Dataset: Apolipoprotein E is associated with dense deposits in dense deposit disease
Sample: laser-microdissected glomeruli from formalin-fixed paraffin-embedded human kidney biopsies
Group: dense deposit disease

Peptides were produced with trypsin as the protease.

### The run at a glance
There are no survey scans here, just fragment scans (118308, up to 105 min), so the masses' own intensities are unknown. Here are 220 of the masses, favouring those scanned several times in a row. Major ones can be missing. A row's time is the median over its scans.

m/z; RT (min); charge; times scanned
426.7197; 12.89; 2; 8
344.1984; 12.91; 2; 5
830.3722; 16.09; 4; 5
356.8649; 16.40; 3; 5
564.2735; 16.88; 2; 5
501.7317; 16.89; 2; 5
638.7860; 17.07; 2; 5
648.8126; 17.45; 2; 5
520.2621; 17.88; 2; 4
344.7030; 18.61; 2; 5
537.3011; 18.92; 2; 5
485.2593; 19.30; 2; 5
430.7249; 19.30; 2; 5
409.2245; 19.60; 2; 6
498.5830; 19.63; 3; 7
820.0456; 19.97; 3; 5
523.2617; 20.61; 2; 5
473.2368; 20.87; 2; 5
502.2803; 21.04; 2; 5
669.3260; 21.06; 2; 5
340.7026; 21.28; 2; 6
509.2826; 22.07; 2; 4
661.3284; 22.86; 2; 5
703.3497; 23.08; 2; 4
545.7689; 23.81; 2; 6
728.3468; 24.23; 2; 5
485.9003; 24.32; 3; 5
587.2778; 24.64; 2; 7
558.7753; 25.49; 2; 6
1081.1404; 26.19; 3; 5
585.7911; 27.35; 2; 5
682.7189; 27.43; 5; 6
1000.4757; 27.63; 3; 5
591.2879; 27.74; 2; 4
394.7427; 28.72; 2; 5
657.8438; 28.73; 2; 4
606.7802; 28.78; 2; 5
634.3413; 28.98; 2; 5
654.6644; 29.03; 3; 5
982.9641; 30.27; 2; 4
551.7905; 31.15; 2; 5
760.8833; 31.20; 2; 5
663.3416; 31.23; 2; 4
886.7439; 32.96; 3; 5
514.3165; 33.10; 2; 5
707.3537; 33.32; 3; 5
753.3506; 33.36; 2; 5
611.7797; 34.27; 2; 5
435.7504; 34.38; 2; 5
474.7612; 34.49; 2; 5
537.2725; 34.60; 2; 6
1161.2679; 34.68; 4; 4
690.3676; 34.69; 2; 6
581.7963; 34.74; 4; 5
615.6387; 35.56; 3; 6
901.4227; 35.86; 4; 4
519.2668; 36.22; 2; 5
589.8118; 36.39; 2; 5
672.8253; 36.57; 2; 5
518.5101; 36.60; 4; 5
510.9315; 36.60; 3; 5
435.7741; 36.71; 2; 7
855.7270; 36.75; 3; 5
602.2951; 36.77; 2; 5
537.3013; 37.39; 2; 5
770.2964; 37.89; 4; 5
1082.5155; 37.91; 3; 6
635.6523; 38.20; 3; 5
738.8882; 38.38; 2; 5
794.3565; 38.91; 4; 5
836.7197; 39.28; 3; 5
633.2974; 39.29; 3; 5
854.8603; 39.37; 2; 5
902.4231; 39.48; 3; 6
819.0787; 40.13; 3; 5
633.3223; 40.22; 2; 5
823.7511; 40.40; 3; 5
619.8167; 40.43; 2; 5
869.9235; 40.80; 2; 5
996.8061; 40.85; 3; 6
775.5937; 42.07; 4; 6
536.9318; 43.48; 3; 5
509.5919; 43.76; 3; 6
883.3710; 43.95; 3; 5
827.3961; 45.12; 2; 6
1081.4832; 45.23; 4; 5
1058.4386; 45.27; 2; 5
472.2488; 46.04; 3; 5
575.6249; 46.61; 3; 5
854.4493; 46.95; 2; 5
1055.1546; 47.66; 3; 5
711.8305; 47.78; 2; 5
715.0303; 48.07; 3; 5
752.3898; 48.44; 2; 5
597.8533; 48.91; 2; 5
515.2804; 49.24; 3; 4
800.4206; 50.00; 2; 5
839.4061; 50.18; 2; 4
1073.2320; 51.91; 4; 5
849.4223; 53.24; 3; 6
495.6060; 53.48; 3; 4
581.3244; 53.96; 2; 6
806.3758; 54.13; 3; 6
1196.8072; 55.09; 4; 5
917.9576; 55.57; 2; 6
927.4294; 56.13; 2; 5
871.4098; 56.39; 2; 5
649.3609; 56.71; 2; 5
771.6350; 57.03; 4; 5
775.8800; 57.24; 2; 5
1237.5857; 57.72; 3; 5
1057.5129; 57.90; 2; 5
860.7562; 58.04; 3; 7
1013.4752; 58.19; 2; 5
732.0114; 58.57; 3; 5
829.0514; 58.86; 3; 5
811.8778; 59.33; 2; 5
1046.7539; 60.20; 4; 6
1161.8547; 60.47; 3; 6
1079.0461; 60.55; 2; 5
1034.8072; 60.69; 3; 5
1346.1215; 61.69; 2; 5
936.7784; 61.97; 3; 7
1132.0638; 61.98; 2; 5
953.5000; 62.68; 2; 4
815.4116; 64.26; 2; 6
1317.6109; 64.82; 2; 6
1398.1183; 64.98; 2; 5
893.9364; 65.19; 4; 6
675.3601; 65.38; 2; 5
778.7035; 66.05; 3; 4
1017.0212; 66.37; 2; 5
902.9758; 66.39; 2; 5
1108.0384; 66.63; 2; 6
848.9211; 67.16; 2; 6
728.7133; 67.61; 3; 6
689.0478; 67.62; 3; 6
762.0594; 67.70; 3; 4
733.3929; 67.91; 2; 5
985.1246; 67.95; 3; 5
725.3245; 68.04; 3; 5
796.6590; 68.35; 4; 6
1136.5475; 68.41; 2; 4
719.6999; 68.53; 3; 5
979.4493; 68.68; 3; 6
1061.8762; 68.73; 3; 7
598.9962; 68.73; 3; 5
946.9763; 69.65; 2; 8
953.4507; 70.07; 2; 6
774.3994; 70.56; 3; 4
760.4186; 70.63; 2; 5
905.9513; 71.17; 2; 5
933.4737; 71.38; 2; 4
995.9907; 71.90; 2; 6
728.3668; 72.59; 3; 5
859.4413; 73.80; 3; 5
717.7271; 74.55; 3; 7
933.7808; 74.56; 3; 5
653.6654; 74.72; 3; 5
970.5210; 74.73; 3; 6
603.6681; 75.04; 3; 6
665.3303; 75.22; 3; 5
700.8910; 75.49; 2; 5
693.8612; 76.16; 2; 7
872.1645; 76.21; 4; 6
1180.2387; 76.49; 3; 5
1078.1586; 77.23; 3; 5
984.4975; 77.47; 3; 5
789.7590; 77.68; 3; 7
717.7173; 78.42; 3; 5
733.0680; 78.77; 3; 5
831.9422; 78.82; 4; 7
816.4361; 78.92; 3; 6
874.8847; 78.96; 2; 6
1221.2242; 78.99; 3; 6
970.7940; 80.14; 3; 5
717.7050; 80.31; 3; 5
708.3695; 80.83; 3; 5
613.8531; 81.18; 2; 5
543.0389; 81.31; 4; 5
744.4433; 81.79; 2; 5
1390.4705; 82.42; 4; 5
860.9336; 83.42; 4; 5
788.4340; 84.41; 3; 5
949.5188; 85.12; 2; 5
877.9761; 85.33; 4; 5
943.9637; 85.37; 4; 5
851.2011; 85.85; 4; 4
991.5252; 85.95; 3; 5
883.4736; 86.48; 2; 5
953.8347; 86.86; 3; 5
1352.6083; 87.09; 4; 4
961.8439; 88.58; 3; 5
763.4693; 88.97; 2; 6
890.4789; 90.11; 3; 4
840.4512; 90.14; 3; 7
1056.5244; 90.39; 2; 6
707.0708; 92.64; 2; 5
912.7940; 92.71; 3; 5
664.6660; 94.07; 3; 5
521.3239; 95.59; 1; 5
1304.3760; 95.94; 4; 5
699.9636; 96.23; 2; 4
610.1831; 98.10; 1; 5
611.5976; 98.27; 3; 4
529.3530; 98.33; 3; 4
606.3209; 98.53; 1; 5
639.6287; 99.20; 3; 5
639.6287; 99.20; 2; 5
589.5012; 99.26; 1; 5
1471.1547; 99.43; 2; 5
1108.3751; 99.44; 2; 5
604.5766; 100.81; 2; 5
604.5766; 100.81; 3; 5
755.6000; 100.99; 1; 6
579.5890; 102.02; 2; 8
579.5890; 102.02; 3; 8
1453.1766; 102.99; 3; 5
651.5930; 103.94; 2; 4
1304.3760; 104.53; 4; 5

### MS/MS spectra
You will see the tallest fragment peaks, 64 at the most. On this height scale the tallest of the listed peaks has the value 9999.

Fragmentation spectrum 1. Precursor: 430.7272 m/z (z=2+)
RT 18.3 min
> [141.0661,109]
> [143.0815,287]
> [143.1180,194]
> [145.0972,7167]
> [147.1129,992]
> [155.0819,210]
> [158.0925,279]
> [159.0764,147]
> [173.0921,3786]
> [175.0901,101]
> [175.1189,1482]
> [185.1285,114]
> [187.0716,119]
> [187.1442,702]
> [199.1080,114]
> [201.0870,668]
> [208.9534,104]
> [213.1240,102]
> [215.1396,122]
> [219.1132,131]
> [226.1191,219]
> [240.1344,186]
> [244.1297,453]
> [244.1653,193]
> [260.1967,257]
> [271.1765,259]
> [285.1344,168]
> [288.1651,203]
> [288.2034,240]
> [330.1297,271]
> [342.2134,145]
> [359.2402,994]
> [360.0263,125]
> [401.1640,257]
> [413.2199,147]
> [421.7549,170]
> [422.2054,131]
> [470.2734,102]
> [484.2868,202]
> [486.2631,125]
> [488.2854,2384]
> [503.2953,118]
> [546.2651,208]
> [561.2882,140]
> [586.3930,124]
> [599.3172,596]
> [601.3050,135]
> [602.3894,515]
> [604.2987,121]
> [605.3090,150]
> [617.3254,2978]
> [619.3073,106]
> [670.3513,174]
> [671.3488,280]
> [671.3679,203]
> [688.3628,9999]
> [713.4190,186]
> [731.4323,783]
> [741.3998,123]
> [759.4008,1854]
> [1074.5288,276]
Possible identities:
  TAAEEALR, 99%
Fragment annotation: 688.3628 = y6; 145.0972 = a2; 173.0921 = b2; 617.3254 = y5; 488.2854 = y4; 759.4008 = y7; 175.1189 = y1; 359.2402 = y3; 201.0870 = int(AE); 599.3172 = y5-H2O; 244.1297 = b3; 143.0815 = int(AA); 158.0925 = y1-NH3; 330.1297 = int(AEE); 271.1765 = y2-NH3; 401.1640 = int(AAEE); 288.2034 = y2; 226.1191 = b3-H2O; 155.0819 = b2-H2O; 670.3513 = y6-H2O; 342.2134 = y3-NH3; 185.1285 = int(AL); 470.2734 = y4-H2O

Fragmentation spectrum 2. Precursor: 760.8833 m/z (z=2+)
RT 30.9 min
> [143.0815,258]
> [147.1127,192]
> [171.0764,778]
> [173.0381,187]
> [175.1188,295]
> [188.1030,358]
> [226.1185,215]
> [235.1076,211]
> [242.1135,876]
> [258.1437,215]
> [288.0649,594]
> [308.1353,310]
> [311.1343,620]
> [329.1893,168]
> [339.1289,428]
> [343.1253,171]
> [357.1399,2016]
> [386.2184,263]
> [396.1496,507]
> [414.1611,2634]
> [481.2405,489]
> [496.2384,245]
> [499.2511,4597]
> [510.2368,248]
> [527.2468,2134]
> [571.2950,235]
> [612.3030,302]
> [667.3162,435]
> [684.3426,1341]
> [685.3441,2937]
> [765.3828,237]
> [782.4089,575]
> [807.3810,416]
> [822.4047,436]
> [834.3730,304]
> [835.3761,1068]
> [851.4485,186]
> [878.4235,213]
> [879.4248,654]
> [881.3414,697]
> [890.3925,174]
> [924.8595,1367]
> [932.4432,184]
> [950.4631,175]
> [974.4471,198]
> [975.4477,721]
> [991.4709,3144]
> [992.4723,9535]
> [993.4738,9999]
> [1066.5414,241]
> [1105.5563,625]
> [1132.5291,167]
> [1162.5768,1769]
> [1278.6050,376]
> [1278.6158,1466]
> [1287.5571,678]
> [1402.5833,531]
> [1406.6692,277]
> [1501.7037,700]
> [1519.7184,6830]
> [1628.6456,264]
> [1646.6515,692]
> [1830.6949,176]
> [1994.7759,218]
Possible identities:
  KNPDSQYGELIEK, 90%
Fragment annotation: 1278.6158 = y11; 1066.5414 = y9; 258.1437 = y2-H2O; 226.1185 = b2-NH3; 147.1127 = y1; 851.4485 = y7; 890.3925 = b8; 1132.5291 = b10

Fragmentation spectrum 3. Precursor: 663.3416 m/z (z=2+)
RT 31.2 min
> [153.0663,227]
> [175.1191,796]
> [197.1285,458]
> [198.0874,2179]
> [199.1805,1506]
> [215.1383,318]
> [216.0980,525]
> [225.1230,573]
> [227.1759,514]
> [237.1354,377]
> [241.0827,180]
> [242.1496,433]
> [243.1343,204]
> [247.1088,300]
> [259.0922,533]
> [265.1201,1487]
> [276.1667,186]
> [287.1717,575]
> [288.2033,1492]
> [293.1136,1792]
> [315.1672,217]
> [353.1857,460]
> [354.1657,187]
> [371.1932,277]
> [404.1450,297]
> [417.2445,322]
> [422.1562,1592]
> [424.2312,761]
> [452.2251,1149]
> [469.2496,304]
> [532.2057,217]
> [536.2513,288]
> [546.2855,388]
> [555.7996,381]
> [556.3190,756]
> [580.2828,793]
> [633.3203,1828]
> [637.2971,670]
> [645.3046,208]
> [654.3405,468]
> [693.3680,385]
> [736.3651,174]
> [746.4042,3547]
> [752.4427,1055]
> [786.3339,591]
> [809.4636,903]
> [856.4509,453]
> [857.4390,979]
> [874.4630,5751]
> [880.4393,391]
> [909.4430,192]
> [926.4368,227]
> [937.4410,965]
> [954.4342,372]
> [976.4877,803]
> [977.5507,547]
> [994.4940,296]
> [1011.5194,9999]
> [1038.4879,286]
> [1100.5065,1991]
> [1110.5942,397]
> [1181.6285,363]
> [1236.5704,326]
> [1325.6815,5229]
Possible identities:
  GSAVHQLSEELR, 99%
Fragment annotation: 1011.5194 = y8; 874.4630 = y7; 1325.6815 = precursor; 746.4042 = y6; 198.0874 = b3-H2O; 633.3203 = y5; 288.2033 = y2; 452.2251 = b5; 857.4390 = y7-NH3; 175.1191 = y1; 580.2828 = b6; 424.2312 = a5; 287.1717 = a4; 225.1230 = int(EL-H2O); 259.0922 = int(EE); 216.0980 = b3; 654.3405 = precursor-H2O++; 856.4509 = y7-H2O; 242.1496 = int(QL); 1110.5942 = y9; 546.2855 = y4; 693.3680 = b7; 555.7996 = y9++; 237.1354 = int(VH); 1181.6285 = y10; 417.2445 = y3; 215.1383 = int(EL-CO); 994.4940 = y8-NH3; 1038.4879 = b10; 315.1672 = b4; 243.1343 = int(EL); 909.4430 = b9; 241.0827 = int(EE-H2O)

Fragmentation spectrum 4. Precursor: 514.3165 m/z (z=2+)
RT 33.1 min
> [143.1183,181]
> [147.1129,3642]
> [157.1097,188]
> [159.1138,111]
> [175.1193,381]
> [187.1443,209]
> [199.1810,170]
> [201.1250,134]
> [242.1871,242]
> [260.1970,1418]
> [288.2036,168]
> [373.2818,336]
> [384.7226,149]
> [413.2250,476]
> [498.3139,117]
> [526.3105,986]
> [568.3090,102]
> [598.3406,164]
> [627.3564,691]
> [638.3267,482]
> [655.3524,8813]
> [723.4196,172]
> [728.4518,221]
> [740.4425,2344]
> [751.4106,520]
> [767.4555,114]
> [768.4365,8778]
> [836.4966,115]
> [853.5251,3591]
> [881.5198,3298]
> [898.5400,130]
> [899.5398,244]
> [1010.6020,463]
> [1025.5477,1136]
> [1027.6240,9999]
Possible identities:
  RQGALELIK, 99%
Fragment annotation: 1027.6240 = precursor; 655.3524 = b6; 768.4365 = b7; 147.1129 = y1; 853.5251 = a8; 881.5198 = b8; 740.4425 = a7; 260.1970 = y2; 526.3105 = b5; 627.3564 = a6; 751.4106 = b7-NH3; 638.3267 = b6-NH3; 413.2250 = b4; 373.2818 = y3; 242.1871 = y2-H2O; 384.7226 = b7++; 498.3139 = a5

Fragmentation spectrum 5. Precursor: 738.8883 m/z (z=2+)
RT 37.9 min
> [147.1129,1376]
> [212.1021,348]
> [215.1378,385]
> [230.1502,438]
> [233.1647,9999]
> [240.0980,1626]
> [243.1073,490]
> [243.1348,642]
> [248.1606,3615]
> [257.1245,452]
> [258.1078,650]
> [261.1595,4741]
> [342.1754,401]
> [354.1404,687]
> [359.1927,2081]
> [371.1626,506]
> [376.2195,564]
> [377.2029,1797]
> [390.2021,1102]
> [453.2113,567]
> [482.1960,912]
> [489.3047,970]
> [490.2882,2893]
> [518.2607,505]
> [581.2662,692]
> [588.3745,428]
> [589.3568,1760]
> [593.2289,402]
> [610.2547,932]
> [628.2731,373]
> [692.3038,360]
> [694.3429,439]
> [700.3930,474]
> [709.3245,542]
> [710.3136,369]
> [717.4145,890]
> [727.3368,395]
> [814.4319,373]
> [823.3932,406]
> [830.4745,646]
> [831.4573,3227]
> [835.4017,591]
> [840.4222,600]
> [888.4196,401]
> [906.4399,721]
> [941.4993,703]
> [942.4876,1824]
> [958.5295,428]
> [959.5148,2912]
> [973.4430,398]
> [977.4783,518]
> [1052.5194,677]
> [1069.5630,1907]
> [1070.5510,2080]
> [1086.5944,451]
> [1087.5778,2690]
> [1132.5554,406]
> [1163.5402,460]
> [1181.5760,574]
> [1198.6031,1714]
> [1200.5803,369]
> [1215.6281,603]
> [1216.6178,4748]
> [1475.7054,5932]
Possible identities:
  FLEQQNQVLETK, 99%
Fragment annotation: 233.1647 = a2; 1216.6178 = y10; 261.1595 = b2; 248.1606 = y2; 831.4573 = y7; 959.5148 = y8; 490.2882 = y4; 1087.5778 = y9; 359.1927 = y3-H2O; 1070.5510 = y9-NH3; 1069.5630 = y9-H2O; 942.4876 = y8-NH3; 377.2029 = y3; 589.3568 = y5; 1198.6031 = y10-H2O; 240.0980 = int(EQ-H2O); 147.1129 = y1; 390.2021 = b3; 717.4145 = y6; 941.4993 = y8-H2O; 258.1078 = int(EQ); 243.1348 = int(LE); 518.2607 = b4; 243.1073 = int(QN); 700.3930 = y6-NH3; 257.1245 = int(QQ); 230.1502 = y2-H2O; 342.1754 = int(NQV); 888.4196 = b7; 215.1378 = int(LE-CO); 814.4319 = y7-NH3

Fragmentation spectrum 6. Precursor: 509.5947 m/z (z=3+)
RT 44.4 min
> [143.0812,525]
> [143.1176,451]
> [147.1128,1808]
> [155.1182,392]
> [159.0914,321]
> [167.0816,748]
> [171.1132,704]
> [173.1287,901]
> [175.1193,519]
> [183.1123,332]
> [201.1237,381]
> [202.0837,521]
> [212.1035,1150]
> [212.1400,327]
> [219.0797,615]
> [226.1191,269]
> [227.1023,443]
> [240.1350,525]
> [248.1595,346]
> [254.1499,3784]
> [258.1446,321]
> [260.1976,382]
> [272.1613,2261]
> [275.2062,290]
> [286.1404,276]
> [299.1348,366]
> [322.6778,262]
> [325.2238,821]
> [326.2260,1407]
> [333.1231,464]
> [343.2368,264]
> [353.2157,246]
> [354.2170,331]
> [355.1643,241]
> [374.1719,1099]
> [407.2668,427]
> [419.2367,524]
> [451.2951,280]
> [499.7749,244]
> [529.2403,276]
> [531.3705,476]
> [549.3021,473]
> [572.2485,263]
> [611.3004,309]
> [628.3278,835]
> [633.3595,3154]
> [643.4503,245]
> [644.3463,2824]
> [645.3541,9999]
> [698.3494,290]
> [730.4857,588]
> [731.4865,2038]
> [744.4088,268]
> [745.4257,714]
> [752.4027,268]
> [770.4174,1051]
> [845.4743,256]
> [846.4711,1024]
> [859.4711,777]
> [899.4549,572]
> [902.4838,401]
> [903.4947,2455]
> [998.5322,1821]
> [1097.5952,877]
Possible identities:
  PNSMVVEHPEFLK, 99%
Fragment annotation: 633.3595 = y5; 998.5322 = y8; 147.1128 = y1; 212.1035 = b2; 374.1719 = int(PEF); 770.4174 = y6; 1097.5952 = y9; 899.4549 = y7; 549.3021 = y9++; 333.1231 = int(NSM); 407.2668 = y3; 260.1976 = y2; 299.1348 = b3; 529.2403 = b5; 752.4027 = y6-H2O; 499.7749 = y8++

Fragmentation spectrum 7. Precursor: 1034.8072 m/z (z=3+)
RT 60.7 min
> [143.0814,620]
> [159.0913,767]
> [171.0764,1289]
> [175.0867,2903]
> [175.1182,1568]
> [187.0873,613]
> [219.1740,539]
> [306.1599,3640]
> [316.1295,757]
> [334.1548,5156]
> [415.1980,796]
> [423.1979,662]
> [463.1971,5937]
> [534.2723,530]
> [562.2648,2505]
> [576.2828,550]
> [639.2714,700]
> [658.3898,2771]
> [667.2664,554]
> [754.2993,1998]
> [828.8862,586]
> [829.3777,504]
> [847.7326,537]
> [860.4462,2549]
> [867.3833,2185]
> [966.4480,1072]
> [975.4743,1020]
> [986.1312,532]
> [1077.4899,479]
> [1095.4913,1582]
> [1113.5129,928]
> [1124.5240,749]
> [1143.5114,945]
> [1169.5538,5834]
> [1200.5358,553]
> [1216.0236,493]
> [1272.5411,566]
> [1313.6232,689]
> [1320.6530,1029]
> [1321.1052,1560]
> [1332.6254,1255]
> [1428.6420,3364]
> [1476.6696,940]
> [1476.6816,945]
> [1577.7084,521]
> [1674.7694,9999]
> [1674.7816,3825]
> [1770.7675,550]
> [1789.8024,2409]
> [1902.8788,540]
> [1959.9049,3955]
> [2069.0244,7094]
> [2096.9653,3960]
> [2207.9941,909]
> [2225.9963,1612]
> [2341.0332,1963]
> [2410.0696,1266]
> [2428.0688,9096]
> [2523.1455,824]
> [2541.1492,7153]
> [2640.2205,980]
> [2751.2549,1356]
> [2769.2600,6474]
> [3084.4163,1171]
Possible identities:
  FWEVISDEHGIDPTGSYHGDSDLQLER, 99%
Fragment annotation: 1674.7694 = y15; 2428.0688 = y22; 2541.1492 = y23; 2769.2600 = y25; 463.1971 = b3; 1169.5538 = y10; 334.1548 = b2; 2096.9653 = y19; 1959.9049 = y18; 306.1599 = a2; 1428.6420 = b12; 658.3898 = y5; 860.4462 = y7; 562.2648 = b4; 1789.8024 = y16; 2341.0332 = y21; 2225.9963 = y20; 175.1182 = y1; 2751.2549 = y25-H2O; 2410.0696 = y22-H2O; 1332.6254 = y11; 975.4743 = y8; 2640.2205 = y24; 1143.5114 = b9; 1476.6696 = y13; 1113.5129 = y20++; 2207.9941 = y20-H2O; 2523.1455 = y23-H2O; 415.1980 = int(WEV); 159.0913 = imm. W; 316.1295 = int(WE); 1313.6232 = b11; 423.1979 = int(HGID); 828.8862 = y15-H2O++; 1200.5358 = b10; 1902.8788 = y17; 534.2723 = a4; 1577.7084 = y14; 829.3777 = y15-NH3++

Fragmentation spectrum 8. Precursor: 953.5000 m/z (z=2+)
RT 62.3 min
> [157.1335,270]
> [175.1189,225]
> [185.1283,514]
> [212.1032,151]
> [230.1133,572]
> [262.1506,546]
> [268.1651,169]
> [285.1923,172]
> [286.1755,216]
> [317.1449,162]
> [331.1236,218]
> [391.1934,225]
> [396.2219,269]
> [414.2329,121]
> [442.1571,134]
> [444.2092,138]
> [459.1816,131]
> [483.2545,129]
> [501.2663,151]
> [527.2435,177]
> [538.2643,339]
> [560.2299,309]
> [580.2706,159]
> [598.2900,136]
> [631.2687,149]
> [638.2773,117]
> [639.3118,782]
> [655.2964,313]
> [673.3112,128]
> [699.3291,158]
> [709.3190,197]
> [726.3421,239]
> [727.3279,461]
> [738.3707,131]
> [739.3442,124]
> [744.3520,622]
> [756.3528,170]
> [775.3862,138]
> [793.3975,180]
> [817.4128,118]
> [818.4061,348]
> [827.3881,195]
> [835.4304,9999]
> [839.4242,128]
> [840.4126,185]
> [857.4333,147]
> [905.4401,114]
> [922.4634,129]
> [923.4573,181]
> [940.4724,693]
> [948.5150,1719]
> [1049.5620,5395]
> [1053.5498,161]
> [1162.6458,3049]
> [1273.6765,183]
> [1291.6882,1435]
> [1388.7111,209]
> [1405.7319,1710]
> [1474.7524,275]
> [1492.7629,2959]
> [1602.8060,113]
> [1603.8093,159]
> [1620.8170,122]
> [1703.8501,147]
Possible identities:
  LATQSNEITIPVTFESR, 99%
Fragment annotation: 835.4304 = y7; 1049.5620 = y9; 1162.6458 = y10; 1492.7629 = y13; 948.5150 = y8; 1405.7319 = y12; 1291.6882 = y11; 639.3118 = y5; 940.4724 = b9-H2O; 744.3520 = b7; 230.1133 = int(TQ); 262.1506 = y2; 185.1283 = b2; 727.3279 = b7-NH3; 818.4061 = y7-NH3; 538.2643 = y4; 1474.7524 = y13-H2O; 157.1335 = a2; 396.2219 = b4-H2O; 726.3421 = b7-H2O; 175.1189 = y1; 391.1934 = y3; 331.1236 = int(SNE); 286.1755 = b3; 1388.7111 = y12-NH3; 840.4126 = b8-NH3; 1273.6765 = y11-H2O; 268.1651 = b3-H2O; 317.1449 = int(TQS); 1053.5498 = b10-H2O; 1603.8093 = y14-H2O iso1; 501.2663 = b5; 212.1032 = int(TQ-H2O); 1703.8501 = y15-H2O; 857.4333 = b8; 444.2092 = int(SNEI); 459.1816 = int(QSNE); 738.3707 = y6; 483.2545 = b5-H2O; 839.4242 = b8-H2O; 1620.8170 = y14; 414.2329 = b4; 817.4128 = y7-H2O; 1602.8060 = y14-H2O

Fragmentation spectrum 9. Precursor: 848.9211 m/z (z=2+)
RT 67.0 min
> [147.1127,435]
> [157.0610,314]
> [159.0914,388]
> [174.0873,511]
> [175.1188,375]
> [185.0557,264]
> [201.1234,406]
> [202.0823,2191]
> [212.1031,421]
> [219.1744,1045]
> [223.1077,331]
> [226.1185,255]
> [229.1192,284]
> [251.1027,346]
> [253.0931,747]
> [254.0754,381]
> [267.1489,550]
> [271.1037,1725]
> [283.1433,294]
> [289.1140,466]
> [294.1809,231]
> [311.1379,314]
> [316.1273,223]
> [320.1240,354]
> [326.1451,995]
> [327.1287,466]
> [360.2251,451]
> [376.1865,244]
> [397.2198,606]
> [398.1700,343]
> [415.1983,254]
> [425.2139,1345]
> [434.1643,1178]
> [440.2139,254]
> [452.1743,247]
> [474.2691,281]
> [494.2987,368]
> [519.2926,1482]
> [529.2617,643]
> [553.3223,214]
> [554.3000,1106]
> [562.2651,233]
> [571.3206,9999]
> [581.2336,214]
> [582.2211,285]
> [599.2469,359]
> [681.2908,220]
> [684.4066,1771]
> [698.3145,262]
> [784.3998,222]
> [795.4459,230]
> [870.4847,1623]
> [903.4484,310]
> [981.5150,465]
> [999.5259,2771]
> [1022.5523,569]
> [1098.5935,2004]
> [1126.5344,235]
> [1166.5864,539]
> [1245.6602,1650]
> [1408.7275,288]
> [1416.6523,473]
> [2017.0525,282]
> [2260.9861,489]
Possible identities:
  NSSYFVEWIPNNVK, 99%
Fragment annotation: 571.3206 = y5; 999.5259 = y8; 202.0823 = b2; 1098.5935 = y9; 684.4066 = y6; 271.1037 = b3-H2O; 1245.6602 = y10; 870.4847 = y7; 425.2139 = int(PNNV); 434.1643 = b4-H2O; 326.1451 = int(PNN); 174.0873 = a2; 289.1140 = b3; 981.5150 = y8-H2O; 360.2251 = y3; 147.1127 = y1; 212.1031 = int(PN); 201.1234 = int(VE-CO); 159.0914 = imm. W; 599.2469 = b5; 251.1027 = int(SY); 398.1700 = int(SYF); 223.1077 = int(SY-CO); 311.1379 = int(YF); 283.1433 = int(YF-CO); 1408.7275 = y11; 582.2211 = b5-NH3; 229.1192 = int(VE); 474.2691 = y4; 185.0557 = b2-NH3; 698.3145 = b6; 415.1983 = int(VEW); 452.1743 = b4; 376.1865 = int(FVE); 562.2651 = int(FVEW); 316.1273 = int(EW); 681.2908 = b6-NH3; 581.2336 = b5-H2O

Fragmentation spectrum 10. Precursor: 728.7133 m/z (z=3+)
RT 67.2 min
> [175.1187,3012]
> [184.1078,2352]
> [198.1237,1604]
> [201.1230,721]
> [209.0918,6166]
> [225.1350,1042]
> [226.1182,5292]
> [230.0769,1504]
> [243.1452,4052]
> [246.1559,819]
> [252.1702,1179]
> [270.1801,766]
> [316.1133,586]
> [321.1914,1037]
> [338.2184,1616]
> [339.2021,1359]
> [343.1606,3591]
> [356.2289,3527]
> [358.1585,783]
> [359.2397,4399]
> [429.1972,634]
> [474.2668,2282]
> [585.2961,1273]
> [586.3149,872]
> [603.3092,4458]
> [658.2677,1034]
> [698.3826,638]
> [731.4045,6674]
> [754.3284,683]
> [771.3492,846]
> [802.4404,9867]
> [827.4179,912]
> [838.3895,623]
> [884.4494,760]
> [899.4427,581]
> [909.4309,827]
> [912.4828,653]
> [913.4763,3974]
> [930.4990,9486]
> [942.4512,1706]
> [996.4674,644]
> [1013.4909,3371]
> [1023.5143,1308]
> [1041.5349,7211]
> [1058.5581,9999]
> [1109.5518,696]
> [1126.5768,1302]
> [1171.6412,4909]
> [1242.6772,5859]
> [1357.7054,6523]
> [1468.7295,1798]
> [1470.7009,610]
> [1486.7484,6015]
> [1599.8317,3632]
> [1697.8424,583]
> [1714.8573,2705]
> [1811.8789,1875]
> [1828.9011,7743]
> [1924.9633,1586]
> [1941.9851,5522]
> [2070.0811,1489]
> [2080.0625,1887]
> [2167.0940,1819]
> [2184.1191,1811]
Possible identities:
  NKLNDLEDALQQAKEDLAR, 99%
Fragment annotation: 1058.5581 = y9; 802.4404 = y7; 930.4990 = y8; 1828.9011 = y16; 1041.5349 = y9-NH3; 731.4045 = y6; 1357.7054 = y12; 1486.7484 = y13; 1242.6772 = y11; 1941.9851 = y17; 226.1182 = b2-NH3; 1171.6412 = y10; 603.3092 = y5; 359.2397 = y3; 243.1452 = b2; 913.4763 = y8-NH3; 1599.8317 = y14; 343.1606 = int(LND); 356.2289 = b3; 1013.4909 = b9; 175.1187 = y1; 1714.8573 = y15; 474.2668 = y4; 1811.8789 = y16-NH3; 2184.1191 = precursor; 1468.7295 = y13-H2O; 942.4512 = b8; 338.2184 = b3-H2O; 1924.9633 = y17-NH3; 230.0769 = int(ND); 2070.0811 = y18; 339.2021 = b3-NH3; 1126.5768 = b10; 585.2961 = b5; 225.1350 = b2-H2O; 827.4179 = b7; 246.1559 = y2; 358.1585 = int(DLE); 1109.5518 = b10-NH3; 912.4828 = y8-H2O; 996.4674 = b9-NH3; 698.3826 = b6; 429.1972 = int(LEDA); 316.1133 = int(EDA); 1697.8424 = y15-NH3

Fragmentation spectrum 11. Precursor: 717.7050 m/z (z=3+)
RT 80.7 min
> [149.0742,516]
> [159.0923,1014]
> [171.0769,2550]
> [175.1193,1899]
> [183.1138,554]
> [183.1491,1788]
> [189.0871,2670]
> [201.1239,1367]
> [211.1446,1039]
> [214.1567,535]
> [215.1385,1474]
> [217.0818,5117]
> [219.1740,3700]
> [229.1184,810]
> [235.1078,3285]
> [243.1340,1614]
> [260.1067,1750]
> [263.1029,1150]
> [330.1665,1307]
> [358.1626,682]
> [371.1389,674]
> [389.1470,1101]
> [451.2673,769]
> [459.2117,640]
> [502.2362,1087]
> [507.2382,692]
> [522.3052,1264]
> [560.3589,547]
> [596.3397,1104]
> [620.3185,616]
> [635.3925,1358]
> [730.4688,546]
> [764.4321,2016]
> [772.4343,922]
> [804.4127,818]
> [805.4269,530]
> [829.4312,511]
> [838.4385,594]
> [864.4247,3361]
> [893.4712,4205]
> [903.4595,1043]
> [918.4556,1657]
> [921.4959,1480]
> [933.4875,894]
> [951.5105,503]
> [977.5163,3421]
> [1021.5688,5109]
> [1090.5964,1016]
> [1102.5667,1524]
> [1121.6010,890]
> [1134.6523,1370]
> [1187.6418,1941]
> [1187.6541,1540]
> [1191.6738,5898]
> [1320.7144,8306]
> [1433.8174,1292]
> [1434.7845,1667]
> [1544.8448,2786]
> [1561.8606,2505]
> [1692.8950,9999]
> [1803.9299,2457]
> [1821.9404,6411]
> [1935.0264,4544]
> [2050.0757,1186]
Possible identities:
  TDLEMQIEGLKEELAYLR, 99%
Fragment annotation: 1692.8950 = y14; 1320.7144 = y11; 1821.9404 = y15; 1191.6738 = y10; 217.0818 = b2; 1021.5688 = y8; 1935.0264 = y16; 893.4712 = y7; 235.1078 = int(AY); 1544.8448 = y13-NH3; 189.0871 = a2; 1561.8606 = y13; 1803.9299 = y15-H2O; 764.4321 = y6; 175.1193 = y1; 260.1067 = int(MQ); 243.1340 = int(LE); 215.1385 = int(LE-CO); 1134.6523 = y9; 201.1239 = int(DL-CO); 635.3925 = y5; 330.1665 = b3; 1433.8174 = y12; 522.3052 = y4; 2050.0757 = y17; 596.3397 = y10++; 389.1470 = int(EMQ); 502.2362 = int(LEMQ); 772.4343 = y13-H2O++; 229.1184 = int(DL); 451.2673 = y3; 358.1626 = int(DLE); 371.1389 = int(EMQ-H2O); 459.2117 = b4; 838.4385 = y14-NH3++

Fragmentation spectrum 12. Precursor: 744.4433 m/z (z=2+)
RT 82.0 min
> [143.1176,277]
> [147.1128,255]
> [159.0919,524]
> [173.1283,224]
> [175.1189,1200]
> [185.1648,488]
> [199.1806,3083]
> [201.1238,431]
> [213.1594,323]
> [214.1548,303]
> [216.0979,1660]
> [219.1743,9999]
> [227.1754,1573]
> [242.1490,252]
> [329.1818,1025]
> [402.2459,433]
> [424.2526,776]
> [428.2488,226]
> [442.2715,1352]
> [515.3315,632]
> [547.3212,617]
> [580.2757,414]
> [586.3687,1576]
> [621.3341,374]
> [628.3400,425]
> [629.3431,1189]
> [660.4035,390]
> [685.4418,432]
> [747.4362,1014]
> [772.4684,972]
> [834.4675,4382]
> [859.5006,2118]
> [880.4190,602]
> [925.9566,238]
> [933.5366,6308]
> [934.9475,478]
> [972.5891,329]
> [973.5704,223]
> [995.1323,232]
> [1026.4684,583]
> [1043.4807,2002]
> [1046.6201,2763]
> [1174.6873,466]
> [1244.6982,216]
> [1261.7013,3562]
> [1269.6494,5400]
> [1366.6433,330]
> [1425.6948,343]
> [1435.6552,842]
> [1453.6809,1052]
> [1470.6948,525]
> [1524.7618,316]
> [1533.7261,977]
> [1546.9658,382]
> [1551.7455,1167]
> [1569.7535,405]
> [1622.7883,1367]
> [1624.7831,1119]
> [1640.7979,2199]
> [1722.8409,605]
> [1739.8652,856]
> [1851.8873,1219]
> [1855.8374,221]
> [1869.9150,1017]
Possible identities:
  LISQIVSSITASLR, 99%
Fragment annotation: 933.5366 = y9; 834.4675 = y8; 1261.7013 = y12; 199.1806 = a2; 1046.6201 = y10; 227.1754 = b2; 175.1189 = y1; 329.1818 = int(ISQ); 747.4362 = y7; 424.2526 = b4-H2O; 547.3212 = y5; 1174.6873 = y11; 660.4035 = y6; 428.2488 = int(SQIV)
Likely interfering peptide: QSPEHNLTHPELSVAVEMLSSVALINR/4 at m/z 743.64, with 216.0979 = b2; 402.2459 = y3; 515.3315 = y4; 586.3687 = y5; 772.4684 = y7; 859.5006 = y8; 972.5891 = y9; 1470.6948 = b13; 1640.7979 = b15; 1739.8652 = b16

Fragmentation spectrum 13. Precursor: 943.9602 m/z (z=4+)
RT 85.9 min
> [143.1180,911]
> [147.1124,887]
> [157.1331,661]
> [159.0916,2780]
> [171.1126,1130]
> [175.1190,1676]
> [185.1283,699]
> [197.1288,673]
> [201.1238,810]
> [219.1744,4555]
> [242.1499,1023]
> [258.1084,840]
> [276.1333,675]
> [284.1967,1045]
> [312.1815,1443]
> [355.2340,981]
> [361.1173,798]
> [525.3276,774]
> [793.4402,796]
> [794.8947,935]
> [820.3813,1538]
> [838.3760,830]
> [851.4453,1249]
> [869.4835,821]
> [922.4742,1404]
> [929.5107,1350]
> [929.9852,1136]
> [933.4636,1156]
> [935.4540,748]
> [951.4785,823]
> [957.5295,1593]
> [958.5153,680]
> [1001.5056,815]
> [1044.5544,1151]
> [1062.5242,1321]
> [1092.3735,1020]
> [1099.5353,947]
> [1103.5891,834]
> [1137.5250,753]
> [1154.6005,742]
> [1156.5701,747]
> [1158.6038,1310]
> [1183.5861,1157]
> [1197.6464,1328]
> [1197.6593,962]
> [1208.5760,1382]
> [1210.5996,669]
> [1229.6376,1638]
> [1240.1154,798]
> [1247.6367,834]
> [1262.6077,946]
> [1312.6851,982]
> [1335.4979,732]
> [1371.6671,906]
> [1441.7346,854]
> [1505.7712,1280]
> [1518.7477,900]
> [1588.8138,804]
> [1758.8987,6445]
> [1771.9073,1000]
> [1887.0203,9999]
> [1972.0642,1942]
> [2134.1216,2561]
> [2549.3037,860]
Possible identities:
  FQSSAVM[+15.9949]ALQEAC[+57.0215]EAYLVGLFEDTNLC[+57.0215]AIHAK[+14.0157]R, 85%
  other, 15%
Fragment annotation: 1758.8987 = y15; 2134.1216 = y18; 175.1190 = y1; 820.3813 = b8-H2O; 1208.5760 = b11; 1197.6464 = y10; 1158.6038 = y20-H2O++; 851.4453 = y14++; 933.4636 = b9-H2O; 1312.6851 = y11; 355.2340 = y6++; 794.8947 = y13++; 1441.7346 = y12; 1247.6367 = y21++; 838.3760 = b8; 951.4785 = b9; 869.4835 = y7; 1588.8138 = y13; 361.1173 = int(EAC[+57.0215]); 525.3276 = y4; 276.1333 = b2

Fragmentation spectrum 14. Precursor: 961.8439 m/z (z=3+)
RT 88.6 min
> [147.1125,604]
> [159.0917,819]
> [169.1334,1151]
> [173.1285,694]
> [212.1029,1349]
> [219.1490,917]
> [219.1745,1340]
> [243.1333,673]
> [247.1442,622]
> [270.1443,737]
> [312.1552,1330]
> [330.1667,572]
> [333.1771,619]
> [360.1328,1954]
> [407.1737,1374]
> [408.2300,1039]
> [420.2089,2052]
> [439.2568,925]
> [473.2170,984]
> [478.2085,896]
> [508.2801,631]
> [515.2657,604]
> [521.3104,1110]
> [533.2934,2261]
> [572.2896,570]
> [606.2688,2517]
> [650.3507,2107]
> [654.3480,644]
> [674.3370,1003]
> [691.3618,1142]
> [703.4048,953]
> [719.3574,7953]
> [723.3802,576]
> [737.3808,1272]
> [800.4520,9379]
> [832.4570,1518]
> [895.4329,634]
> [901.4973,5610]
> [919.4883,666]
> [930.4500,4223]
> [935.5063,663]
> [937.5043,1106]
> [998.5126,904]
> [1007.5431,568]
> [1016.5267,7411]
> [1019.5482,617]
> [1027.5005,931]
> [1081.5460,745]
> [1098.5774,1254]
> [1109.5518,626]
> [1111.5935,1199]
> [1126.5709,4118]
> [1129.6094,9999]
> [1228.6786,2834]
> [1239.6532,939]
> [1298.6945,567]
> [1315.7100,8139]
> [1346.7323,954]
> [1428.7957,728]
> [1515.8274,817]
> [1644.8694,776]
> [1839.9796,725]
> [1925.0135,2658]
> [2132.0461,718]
Possible identities:
  FVC[+57.0215]AQLPNPVLESISVIDTPGILSGEK, 99%
Fragment annotation: 1129.6094 = y11; 800.4520 = y8; 1315.7100 = y13; 719.3574 = b6; 1016.5267 = y10; 901.4973 = y9; 930.4500 = b8; 1126.5709 = b10; 1228.6786 = y12; 606.2688 = b5; 533.2934 = y5; 650.3507 = int(PNPVLE); 420.2089 = y4; 360.1328 = int(C[+57.0215]AQ); 407.1737 = b3; 212.1029 = int(PN); 312.1552 = int(LES-H2O); 1098.5774 = a10; 1111.5935 = y11-H2O; 691.3618 = a6; 521.3104 = int(PNPVL); 473.2170 = int(C[+57.0215]AQL); 703.4048 = y7; 1239.6532 = b11; 1027.5005 = b9; 439.2568 = int(PVLE); 219.1490 = a2; 998.5126 = y10-H2O; 478.2085 = b4; 1515.8274 = y15; 1644.8694 = y16; 1428.7957 = y14; 1839.9796 = y18-NH3; 243.1333 = int(LE); 1109.5518 = b10-NH3; 247.1442 = b2; 333.1771 = y3; 147.1125 = y1; 330.1667 = int(LES); 1298.6945 = y13-NH3

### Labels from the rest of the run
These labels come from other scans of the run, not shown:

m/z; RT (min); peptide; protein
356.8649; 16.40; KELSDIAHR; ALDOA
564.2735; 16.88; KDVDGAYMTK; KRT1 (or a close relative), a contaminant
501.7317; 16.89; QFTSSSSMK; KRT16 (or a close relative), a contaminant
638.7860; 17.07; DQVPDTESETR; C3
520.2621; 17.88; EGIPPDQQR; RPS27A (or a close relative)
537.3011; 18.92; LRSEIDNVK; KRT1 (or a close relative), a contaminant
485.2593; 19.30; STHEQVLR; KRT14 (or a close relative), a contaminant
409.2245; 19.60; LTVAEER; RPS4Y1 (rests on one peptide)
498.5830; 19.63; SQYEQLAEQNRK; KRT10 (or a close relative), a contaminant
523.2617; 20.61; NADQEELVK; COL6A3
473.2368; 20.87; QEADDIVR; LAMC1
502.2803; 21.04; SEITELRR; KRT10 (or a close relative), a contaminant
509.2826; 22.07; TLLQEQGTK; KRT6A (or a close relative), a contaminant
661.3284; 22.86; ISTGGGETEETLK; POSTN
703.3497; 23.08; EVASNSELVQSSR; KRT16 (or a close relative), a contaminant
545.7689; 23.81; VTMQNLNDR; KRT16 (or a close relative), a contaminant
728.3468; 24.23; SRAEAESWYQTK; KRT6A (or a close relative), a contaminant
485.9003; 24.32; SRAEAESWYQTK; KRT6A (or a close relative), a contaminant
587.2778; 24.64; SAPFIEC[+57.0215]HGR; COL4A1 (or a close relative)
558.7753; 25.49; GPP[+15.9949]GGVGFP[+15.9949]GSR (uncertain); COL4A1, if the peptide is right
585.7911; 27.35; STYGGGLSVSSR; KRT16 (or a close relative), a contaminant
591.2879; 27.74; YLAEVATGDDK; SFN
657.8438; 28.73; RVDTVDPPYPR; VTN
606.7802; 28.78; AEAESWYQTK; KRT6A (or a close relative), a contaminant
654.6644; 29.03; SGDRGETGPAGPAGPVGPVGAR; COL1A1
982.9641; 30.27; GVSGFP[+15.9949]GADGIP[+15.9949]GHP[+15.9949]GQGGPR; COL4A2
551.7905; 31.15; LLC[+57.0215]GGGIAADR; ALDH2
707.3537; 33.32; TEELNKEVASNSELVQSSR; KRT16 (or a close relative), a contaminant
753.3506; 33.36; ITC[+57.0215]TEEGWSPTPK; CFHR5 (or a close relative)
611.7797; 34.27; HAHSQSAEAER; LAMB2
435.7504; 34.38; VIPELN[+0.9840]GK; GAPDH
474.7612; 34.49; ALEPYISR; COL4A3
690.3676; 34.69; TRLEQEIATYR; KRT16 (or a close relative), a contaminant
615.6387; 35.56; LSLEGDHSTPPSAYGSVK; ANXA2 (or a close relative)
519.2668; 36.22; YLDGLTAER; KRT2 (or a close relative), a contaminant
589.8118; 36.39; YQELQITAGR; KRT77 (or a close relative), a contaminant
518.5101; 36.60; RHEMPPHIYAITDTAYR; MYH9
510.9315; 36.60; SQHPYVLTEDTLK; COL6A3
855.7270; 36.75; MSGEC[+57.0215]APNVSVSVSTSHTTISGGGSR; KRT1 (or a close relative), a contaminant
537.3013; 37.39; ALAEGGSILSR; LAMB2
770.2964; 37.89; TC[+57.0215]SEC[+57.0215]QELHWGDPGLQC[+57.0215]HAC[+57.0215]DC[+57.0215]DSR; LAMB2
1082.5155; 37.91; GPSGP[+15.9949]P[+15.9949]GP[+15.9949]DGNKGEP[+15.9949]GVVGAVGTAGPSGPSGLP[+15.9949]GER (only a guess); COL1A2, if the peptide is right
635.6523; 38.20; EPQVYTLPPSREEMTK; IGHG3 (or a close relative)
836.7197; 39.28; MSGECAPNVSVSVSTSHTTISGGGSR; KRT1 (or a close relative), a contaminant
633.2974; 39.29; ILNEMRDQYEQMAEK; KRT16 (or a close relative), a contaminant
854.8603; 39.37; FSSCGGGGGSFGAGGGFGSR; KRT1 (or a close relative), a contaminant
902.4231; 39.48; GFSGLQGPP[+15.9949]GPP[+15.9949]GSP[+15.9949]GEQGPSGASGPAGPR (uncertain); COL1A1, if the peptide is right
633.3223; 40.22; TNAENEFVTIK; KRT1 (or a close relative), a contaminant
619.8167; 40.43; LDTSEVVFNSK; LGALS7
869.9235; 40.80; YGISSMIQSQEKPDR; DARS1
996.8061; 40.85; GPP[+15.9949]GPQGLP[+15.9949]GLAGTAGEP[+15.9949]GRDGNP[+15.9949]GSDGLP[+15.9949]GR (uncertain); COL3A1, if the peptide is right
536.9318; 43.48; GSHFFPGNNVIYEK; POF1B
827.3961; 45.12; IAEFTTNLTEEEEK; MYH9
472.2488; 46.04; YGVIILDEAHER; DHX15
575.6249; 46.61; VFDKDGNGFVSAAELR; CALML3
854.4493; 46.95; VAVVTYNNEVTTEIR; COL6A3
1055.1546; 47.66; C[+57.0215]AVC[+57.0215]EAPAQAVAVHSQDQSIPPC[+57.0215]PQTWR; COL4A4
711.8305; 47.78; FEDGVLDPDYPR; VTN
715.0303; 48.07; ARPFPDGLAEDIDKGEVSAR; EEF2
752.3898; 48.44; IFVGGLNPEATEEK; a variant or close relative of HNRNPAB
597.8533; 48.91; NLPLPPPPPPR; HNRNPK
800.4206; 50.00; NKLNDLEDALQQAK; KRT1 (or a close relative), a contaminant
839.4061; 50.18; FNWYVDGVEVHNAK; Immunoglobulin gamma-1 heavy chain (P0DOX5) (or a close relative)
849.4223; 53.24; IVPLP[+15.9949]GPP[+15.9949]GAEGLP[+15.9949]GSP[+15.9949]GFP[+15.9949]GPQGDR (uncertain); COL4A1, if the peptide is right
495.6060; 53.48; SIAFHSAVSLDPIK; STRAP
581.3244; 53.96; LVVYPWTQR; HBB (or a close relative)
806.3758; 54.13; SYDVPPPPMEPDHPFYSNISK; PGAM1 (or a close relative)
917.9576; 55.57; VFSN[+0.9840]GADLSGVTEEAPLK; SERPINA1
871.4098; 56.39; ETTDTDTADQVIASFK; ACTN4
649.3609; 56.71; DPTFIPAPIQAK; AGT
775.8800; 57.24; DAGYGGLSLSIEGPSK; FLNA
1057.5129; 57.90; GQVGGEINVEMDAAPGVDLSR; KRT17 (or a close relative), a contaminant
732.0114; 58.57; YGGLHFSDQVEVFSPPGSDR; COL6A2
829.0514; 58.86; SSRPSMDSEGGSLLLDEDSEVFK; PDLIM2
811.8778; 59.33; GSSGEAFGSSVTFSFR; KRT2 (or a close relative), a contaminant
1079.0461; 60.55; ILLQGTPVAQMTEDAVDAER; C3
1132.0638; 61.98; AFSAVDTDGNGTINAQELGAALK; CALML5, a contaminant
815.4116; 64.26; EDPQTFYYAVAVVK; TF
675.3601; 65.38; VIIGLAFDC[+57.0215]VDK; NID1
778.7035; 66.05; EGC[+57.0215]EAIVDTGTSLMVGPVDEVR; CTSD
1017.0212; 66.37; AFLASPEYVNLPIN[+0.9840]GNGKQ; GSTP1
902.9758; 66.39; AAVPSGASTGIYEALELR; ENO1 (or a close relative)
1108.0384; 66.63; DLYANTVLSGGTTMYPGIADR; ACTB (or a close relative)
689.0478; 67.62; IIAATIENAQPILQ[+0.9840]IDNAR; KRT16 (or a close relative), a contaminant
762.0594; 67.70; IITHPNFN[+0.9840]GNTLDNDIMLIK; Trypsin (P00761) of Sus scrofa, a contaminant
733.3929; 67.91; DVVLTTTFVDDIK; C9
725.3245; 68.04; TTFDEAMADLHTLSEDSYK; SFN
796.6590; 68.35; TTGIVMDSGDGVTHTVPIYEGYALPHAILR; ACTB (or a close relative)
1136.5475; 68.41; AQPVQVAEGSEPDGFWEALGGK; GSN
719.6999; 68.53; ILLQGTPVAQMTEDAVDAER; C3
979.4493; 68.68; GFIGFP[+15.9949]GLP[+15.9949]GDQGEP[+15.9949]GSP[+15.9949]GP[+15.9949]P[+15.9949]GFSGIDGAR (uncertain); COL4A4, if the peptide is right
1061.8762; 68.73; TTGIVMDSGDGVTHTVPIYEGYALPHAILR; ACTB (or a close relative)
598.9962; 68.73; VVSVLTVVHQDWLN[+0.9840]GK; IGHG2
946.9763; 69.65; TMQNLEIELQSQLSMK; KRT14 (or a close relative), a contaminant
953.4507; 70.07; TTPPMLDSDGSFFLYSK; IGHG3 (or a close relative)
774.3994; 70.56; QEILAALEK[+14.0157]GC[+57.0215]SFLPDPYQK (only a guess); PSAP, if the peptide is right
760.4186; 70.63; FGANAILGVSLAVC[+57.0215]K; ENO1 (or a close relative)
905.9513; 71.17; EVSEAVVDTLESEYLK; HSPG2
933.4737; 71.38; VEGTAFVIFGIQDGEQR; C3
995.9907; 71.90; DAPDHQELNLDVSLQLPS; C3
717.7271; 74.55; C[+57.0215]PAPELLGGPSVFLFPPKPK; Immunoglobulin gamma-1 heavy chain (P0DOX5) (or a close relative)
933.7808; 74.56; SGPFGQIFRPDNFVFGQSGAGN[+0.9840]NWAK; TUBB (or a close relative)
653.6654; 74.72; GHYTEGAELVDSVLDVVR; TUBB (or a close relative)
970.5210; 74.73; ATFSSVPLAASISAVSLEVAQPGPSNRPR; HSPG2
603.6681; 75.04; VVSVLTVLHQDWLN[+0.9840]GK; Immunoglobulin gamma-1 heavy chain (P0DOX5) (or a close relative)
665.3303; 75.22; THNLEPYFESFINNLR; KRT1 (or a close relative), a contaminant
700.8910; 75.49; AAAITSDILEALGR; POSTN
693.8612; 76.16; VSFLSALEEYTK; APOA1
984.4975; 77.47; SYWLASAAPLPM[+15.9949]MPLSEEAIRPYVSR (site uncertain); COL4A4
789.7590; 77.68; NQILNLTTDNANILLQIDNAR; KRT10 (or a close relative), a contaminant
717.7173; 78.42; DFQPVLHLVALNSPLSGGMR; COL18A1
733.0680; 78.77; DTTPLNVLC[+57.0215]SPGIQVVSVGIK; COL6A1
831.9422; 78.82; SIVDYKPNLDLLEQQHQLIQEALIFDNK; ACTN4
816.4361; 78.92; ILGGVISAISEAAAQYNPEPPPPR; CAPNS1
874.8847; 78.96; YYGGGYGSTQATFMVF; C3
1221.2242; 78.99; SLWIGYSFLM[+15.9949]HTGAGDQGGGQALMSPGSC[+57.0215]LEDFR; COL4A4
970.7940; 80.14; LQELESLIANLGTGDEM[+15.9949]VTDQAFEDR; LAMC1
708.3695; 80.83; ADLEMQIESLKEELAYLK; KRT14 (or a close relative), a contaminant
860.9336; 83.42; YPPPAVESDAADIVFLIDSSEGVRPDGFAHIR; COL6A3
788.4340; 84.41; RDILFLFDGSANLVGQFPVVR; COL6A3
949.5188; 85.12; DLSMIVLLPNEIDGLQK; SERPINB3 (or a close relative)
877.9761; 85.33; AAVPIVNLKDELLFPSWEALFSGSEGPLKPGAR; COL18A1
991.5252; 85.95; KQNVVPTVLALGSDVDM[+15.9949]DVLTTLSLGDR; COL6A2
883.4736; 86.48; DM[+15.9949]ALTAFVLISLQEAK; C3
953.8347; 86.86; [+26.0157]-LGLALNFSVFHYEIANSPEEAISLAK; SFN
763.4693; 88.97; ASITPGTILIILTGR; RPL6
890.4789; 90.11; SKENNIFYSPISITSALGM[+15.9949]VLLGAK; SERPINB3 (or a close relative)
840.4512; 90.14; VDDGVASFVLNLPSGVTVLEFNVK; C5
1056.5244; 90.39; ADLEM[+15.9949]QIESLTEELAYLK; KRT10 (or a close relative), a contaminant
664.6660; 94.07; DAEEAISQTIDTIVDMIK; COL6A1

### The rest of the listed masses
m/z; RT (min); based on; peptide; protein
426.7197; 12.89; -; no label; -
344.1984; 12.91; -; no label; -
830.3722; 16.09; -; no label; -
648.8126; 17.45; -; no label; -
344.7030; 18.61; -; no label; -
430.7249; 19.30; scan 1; TAAEEALR; LAMC1
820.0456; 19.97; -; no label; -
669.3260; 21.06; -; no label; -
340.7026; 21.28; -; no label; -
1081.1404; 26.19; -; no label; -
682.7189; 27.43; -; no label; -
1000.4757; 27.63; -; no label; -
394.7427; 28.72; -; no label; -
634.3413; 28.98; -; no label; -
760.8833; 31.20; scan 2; KNPDSQYGELIEK; CMPK1
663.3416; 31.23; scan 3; GSAVHQLSEELR; EPPK1
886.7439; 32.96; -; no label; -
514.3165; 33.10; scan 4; RQGALELIK; C3
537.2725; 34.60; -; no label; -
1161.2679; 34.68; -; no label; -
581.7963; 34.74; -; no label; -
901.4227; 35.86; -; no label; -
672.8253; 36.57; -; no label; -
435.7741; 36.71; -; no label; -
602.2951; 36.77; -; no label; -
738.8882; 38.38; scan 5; FLEQQNQVLETK; KRT73 (or a close relative), a contaminant
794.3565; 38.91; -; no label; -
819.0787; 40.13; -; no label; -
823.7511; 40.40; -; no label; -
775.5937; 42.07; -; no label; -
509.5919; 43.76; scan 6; PNSMVVEHPEFLK; GSN
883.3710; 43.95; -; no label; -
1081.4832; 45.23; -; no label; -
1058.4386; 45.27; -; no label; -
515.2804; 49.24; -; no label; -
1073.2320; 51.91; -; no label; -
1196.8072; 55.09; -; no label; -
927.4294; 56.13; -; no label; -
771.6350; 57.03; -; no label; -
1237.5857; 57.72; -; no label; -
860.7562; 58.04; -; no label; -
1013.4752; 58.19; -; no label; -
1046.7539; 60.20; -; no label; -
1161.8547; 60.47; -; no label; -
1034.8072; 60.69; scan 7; FWEVISDEHGIDPTGSYHGDSDLQLER; TUBB2A (or a close relative)
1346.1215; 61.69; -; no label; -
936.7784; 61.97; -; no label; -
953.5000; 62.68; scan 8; LATQSNEITIPVTFESR; HSPB1
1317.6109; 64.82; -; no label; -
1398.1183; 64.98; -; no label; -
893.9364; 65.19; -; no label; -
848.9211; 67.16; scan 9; NSSYFVEWIPNNVK; TUBB (or a close relative)
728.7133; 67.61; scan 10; NKLNDLEDALQQAKEDLAR; KRT1 (or a close relative), a contaminant
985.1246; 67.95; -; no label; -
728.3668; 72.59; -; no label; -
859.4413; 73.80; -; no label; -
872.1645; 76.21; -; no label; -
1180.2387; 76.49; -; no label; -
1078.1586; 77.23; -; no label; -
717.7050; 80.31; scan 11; TDLEMQIEGLKEELAYLR; KRT16 (or a close relative), a contaminant
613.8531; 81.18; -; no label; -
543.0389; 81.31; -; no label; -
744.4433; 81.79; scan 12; LISQIVSSITASLR; TUBA1B (or a close relative)
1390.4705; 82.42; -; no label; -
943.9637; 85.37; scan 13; FQSSAVM[+15.9949]ALQEAC[+57.0215]EAYLVGLFEDTNLC[+57.0215]AIHAK[+14.0157]R; H3C1
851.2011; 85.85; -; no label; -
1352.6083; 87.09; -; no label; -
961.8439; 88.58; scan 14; FVC[+57.0215]AQLPNPVLESISVIDTPGILSGEK; EHD3
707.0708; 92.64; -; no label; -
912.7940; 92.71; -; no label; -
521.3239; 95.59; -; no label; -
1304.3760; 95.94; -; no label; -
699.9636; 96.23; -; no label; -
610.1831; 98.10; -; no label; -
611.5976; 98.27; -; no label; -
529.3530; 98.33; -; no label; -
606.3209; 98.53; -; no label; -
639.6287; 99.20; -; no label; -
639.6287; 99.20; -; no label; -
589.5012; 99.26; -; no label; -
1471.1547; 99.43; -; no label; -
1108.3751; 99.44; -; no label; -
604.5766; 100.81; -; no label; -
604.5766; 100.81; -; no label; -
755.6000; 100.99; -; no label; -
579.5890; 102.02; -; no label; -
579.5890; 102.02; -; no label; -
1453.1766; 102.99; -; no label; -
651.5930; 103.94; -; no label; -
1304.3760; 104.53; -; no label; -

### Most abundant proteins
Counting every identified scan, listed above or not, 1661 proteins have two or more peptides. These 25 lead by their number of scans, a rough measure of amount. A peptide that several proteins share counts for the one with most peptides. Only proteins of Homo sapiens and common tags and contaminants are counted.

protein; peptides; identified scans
Complement C3 (C3, P01024); 186; 632
Collagen alpha-3(VI) chain (COL6A3, P12111); 187; 517
Actin, cytoplasmic 1 (ACTB, P60709); 98; 426
Myosin-9 (MYH9, P35579); 170; 405
Keratin, type II cytoskeletal 1 (KRT1, P04264), a common contaminant; 110; 401
Basement membrane-specific heparan sulfate proteoglycan core protein (HSPG2, P98160); 189; 398
Desmoplakin (DSP, P15924); 228; 386
Keratin, type I cytoskeletal 10 (KRT10, P13645), a common contaminant; 71; 370
Keratin, type I cytoskeletal 16 (KRT16, P08779), a common contaminant; 92; 368
Alpha-actinin-4 (ACTN4, O43707); 109; 330
Keratin, type II cytoskeletal 6A (KRT6A, P02538), a common contaminant; 90; 317
Neuroblast differentiation-associated protein AHNAK (AHNAK, Q09666); 226; 302
Laminin subunit alpha-5 (LAMA5, O15230); 126; 302
Albumin (ALB, P02768); 92; 297
Plectin (PLEC, Q15149); 222; 295
Laminin subunit beta-2 (LAMB2, P55268); 111; 285
Filamin-A (FLNA, P21333); 138; 248
Vimentin (VIM, P08670); 68; 230
Talin-1 (TLN1, Q9Y490); 132; 215
Keratin, type I cytoskeletal 14 (KRT14, P02533), a common contaminant; 49; 211
Laminin subunit gamma-1 (LAMC1, P11047); 81; 202
Fibronectin (FN1, P02751); 97; 201
Epiplakin (EPPK1, P58107); 123; 194
Collagen alpha-1(VI) chain (COL6A1, P12109); 69; 188
Complement C5 (C5, P01031); 99; 184

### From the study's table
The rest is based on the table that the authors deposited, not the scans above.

== Glomerular proteins in human dense deposit disease versus C3 glomerulonephritis biopsies ==

Laser-microdissected glomeruli from formalin-fixed kidney biopsies of people with dense deposit disease were compared with those from people with C3 glomerulonephritis. Both are C3 glomerulopathies caused by dysregulation of the alternative complement pathway and show strong glomerular C3 staining. Only in dense deposit disease do the deposits along the glomerular basement membrane appear electron-dense, and the comparison asks what makes them so.

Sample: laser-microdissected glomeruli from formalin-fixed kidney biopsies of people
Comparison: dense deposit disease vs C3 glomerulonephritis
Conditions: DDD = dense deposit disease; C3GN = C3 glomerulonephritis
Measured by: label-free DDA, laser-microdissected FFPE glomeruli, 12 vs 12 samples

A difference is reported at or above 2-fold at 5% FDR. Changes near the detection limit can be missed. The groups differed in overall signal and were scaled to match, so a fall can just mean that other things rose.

Of 2561 proteins compared, 9 were higher and none lower in “DDD” than in “C3GN”.

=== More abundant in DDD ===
APOB – Apolipoprotein B-100; 5.1×, q=0.03
APOA5 – Apolipoprotein A-V; 4.8×, q=0.02
SPP2 – Secreted phosphoprotein 24; 4.3×, q=0.04
C5 – Complement C5; 2.9×, q=0.04
C8G – Complement component C8 gamma chain; 2.8×, q=0.02
C8B – Complement component C8 beta chain; 2.7×, q=0.02
APOE – Apolipoprotein E; 2.6×, q=0.02
HTRA1 – Serine protease HTRA1; 2.6×, q=0.02
C6 – Complement component C6; 2.5×, q=0.03

Apolipoproteins B-100, A-V and E and the terminal complement components C5, C6, C8β and C8γ are higher in dense deposit disease. Lipoproteins and the membrane attack pathway are therefore candidate constituents of the dense deposits. Each sample comes from a different patient, so differences between individuals add noise, and some C3 glomerulonephritis cases partly resemble the dense deposit pattern.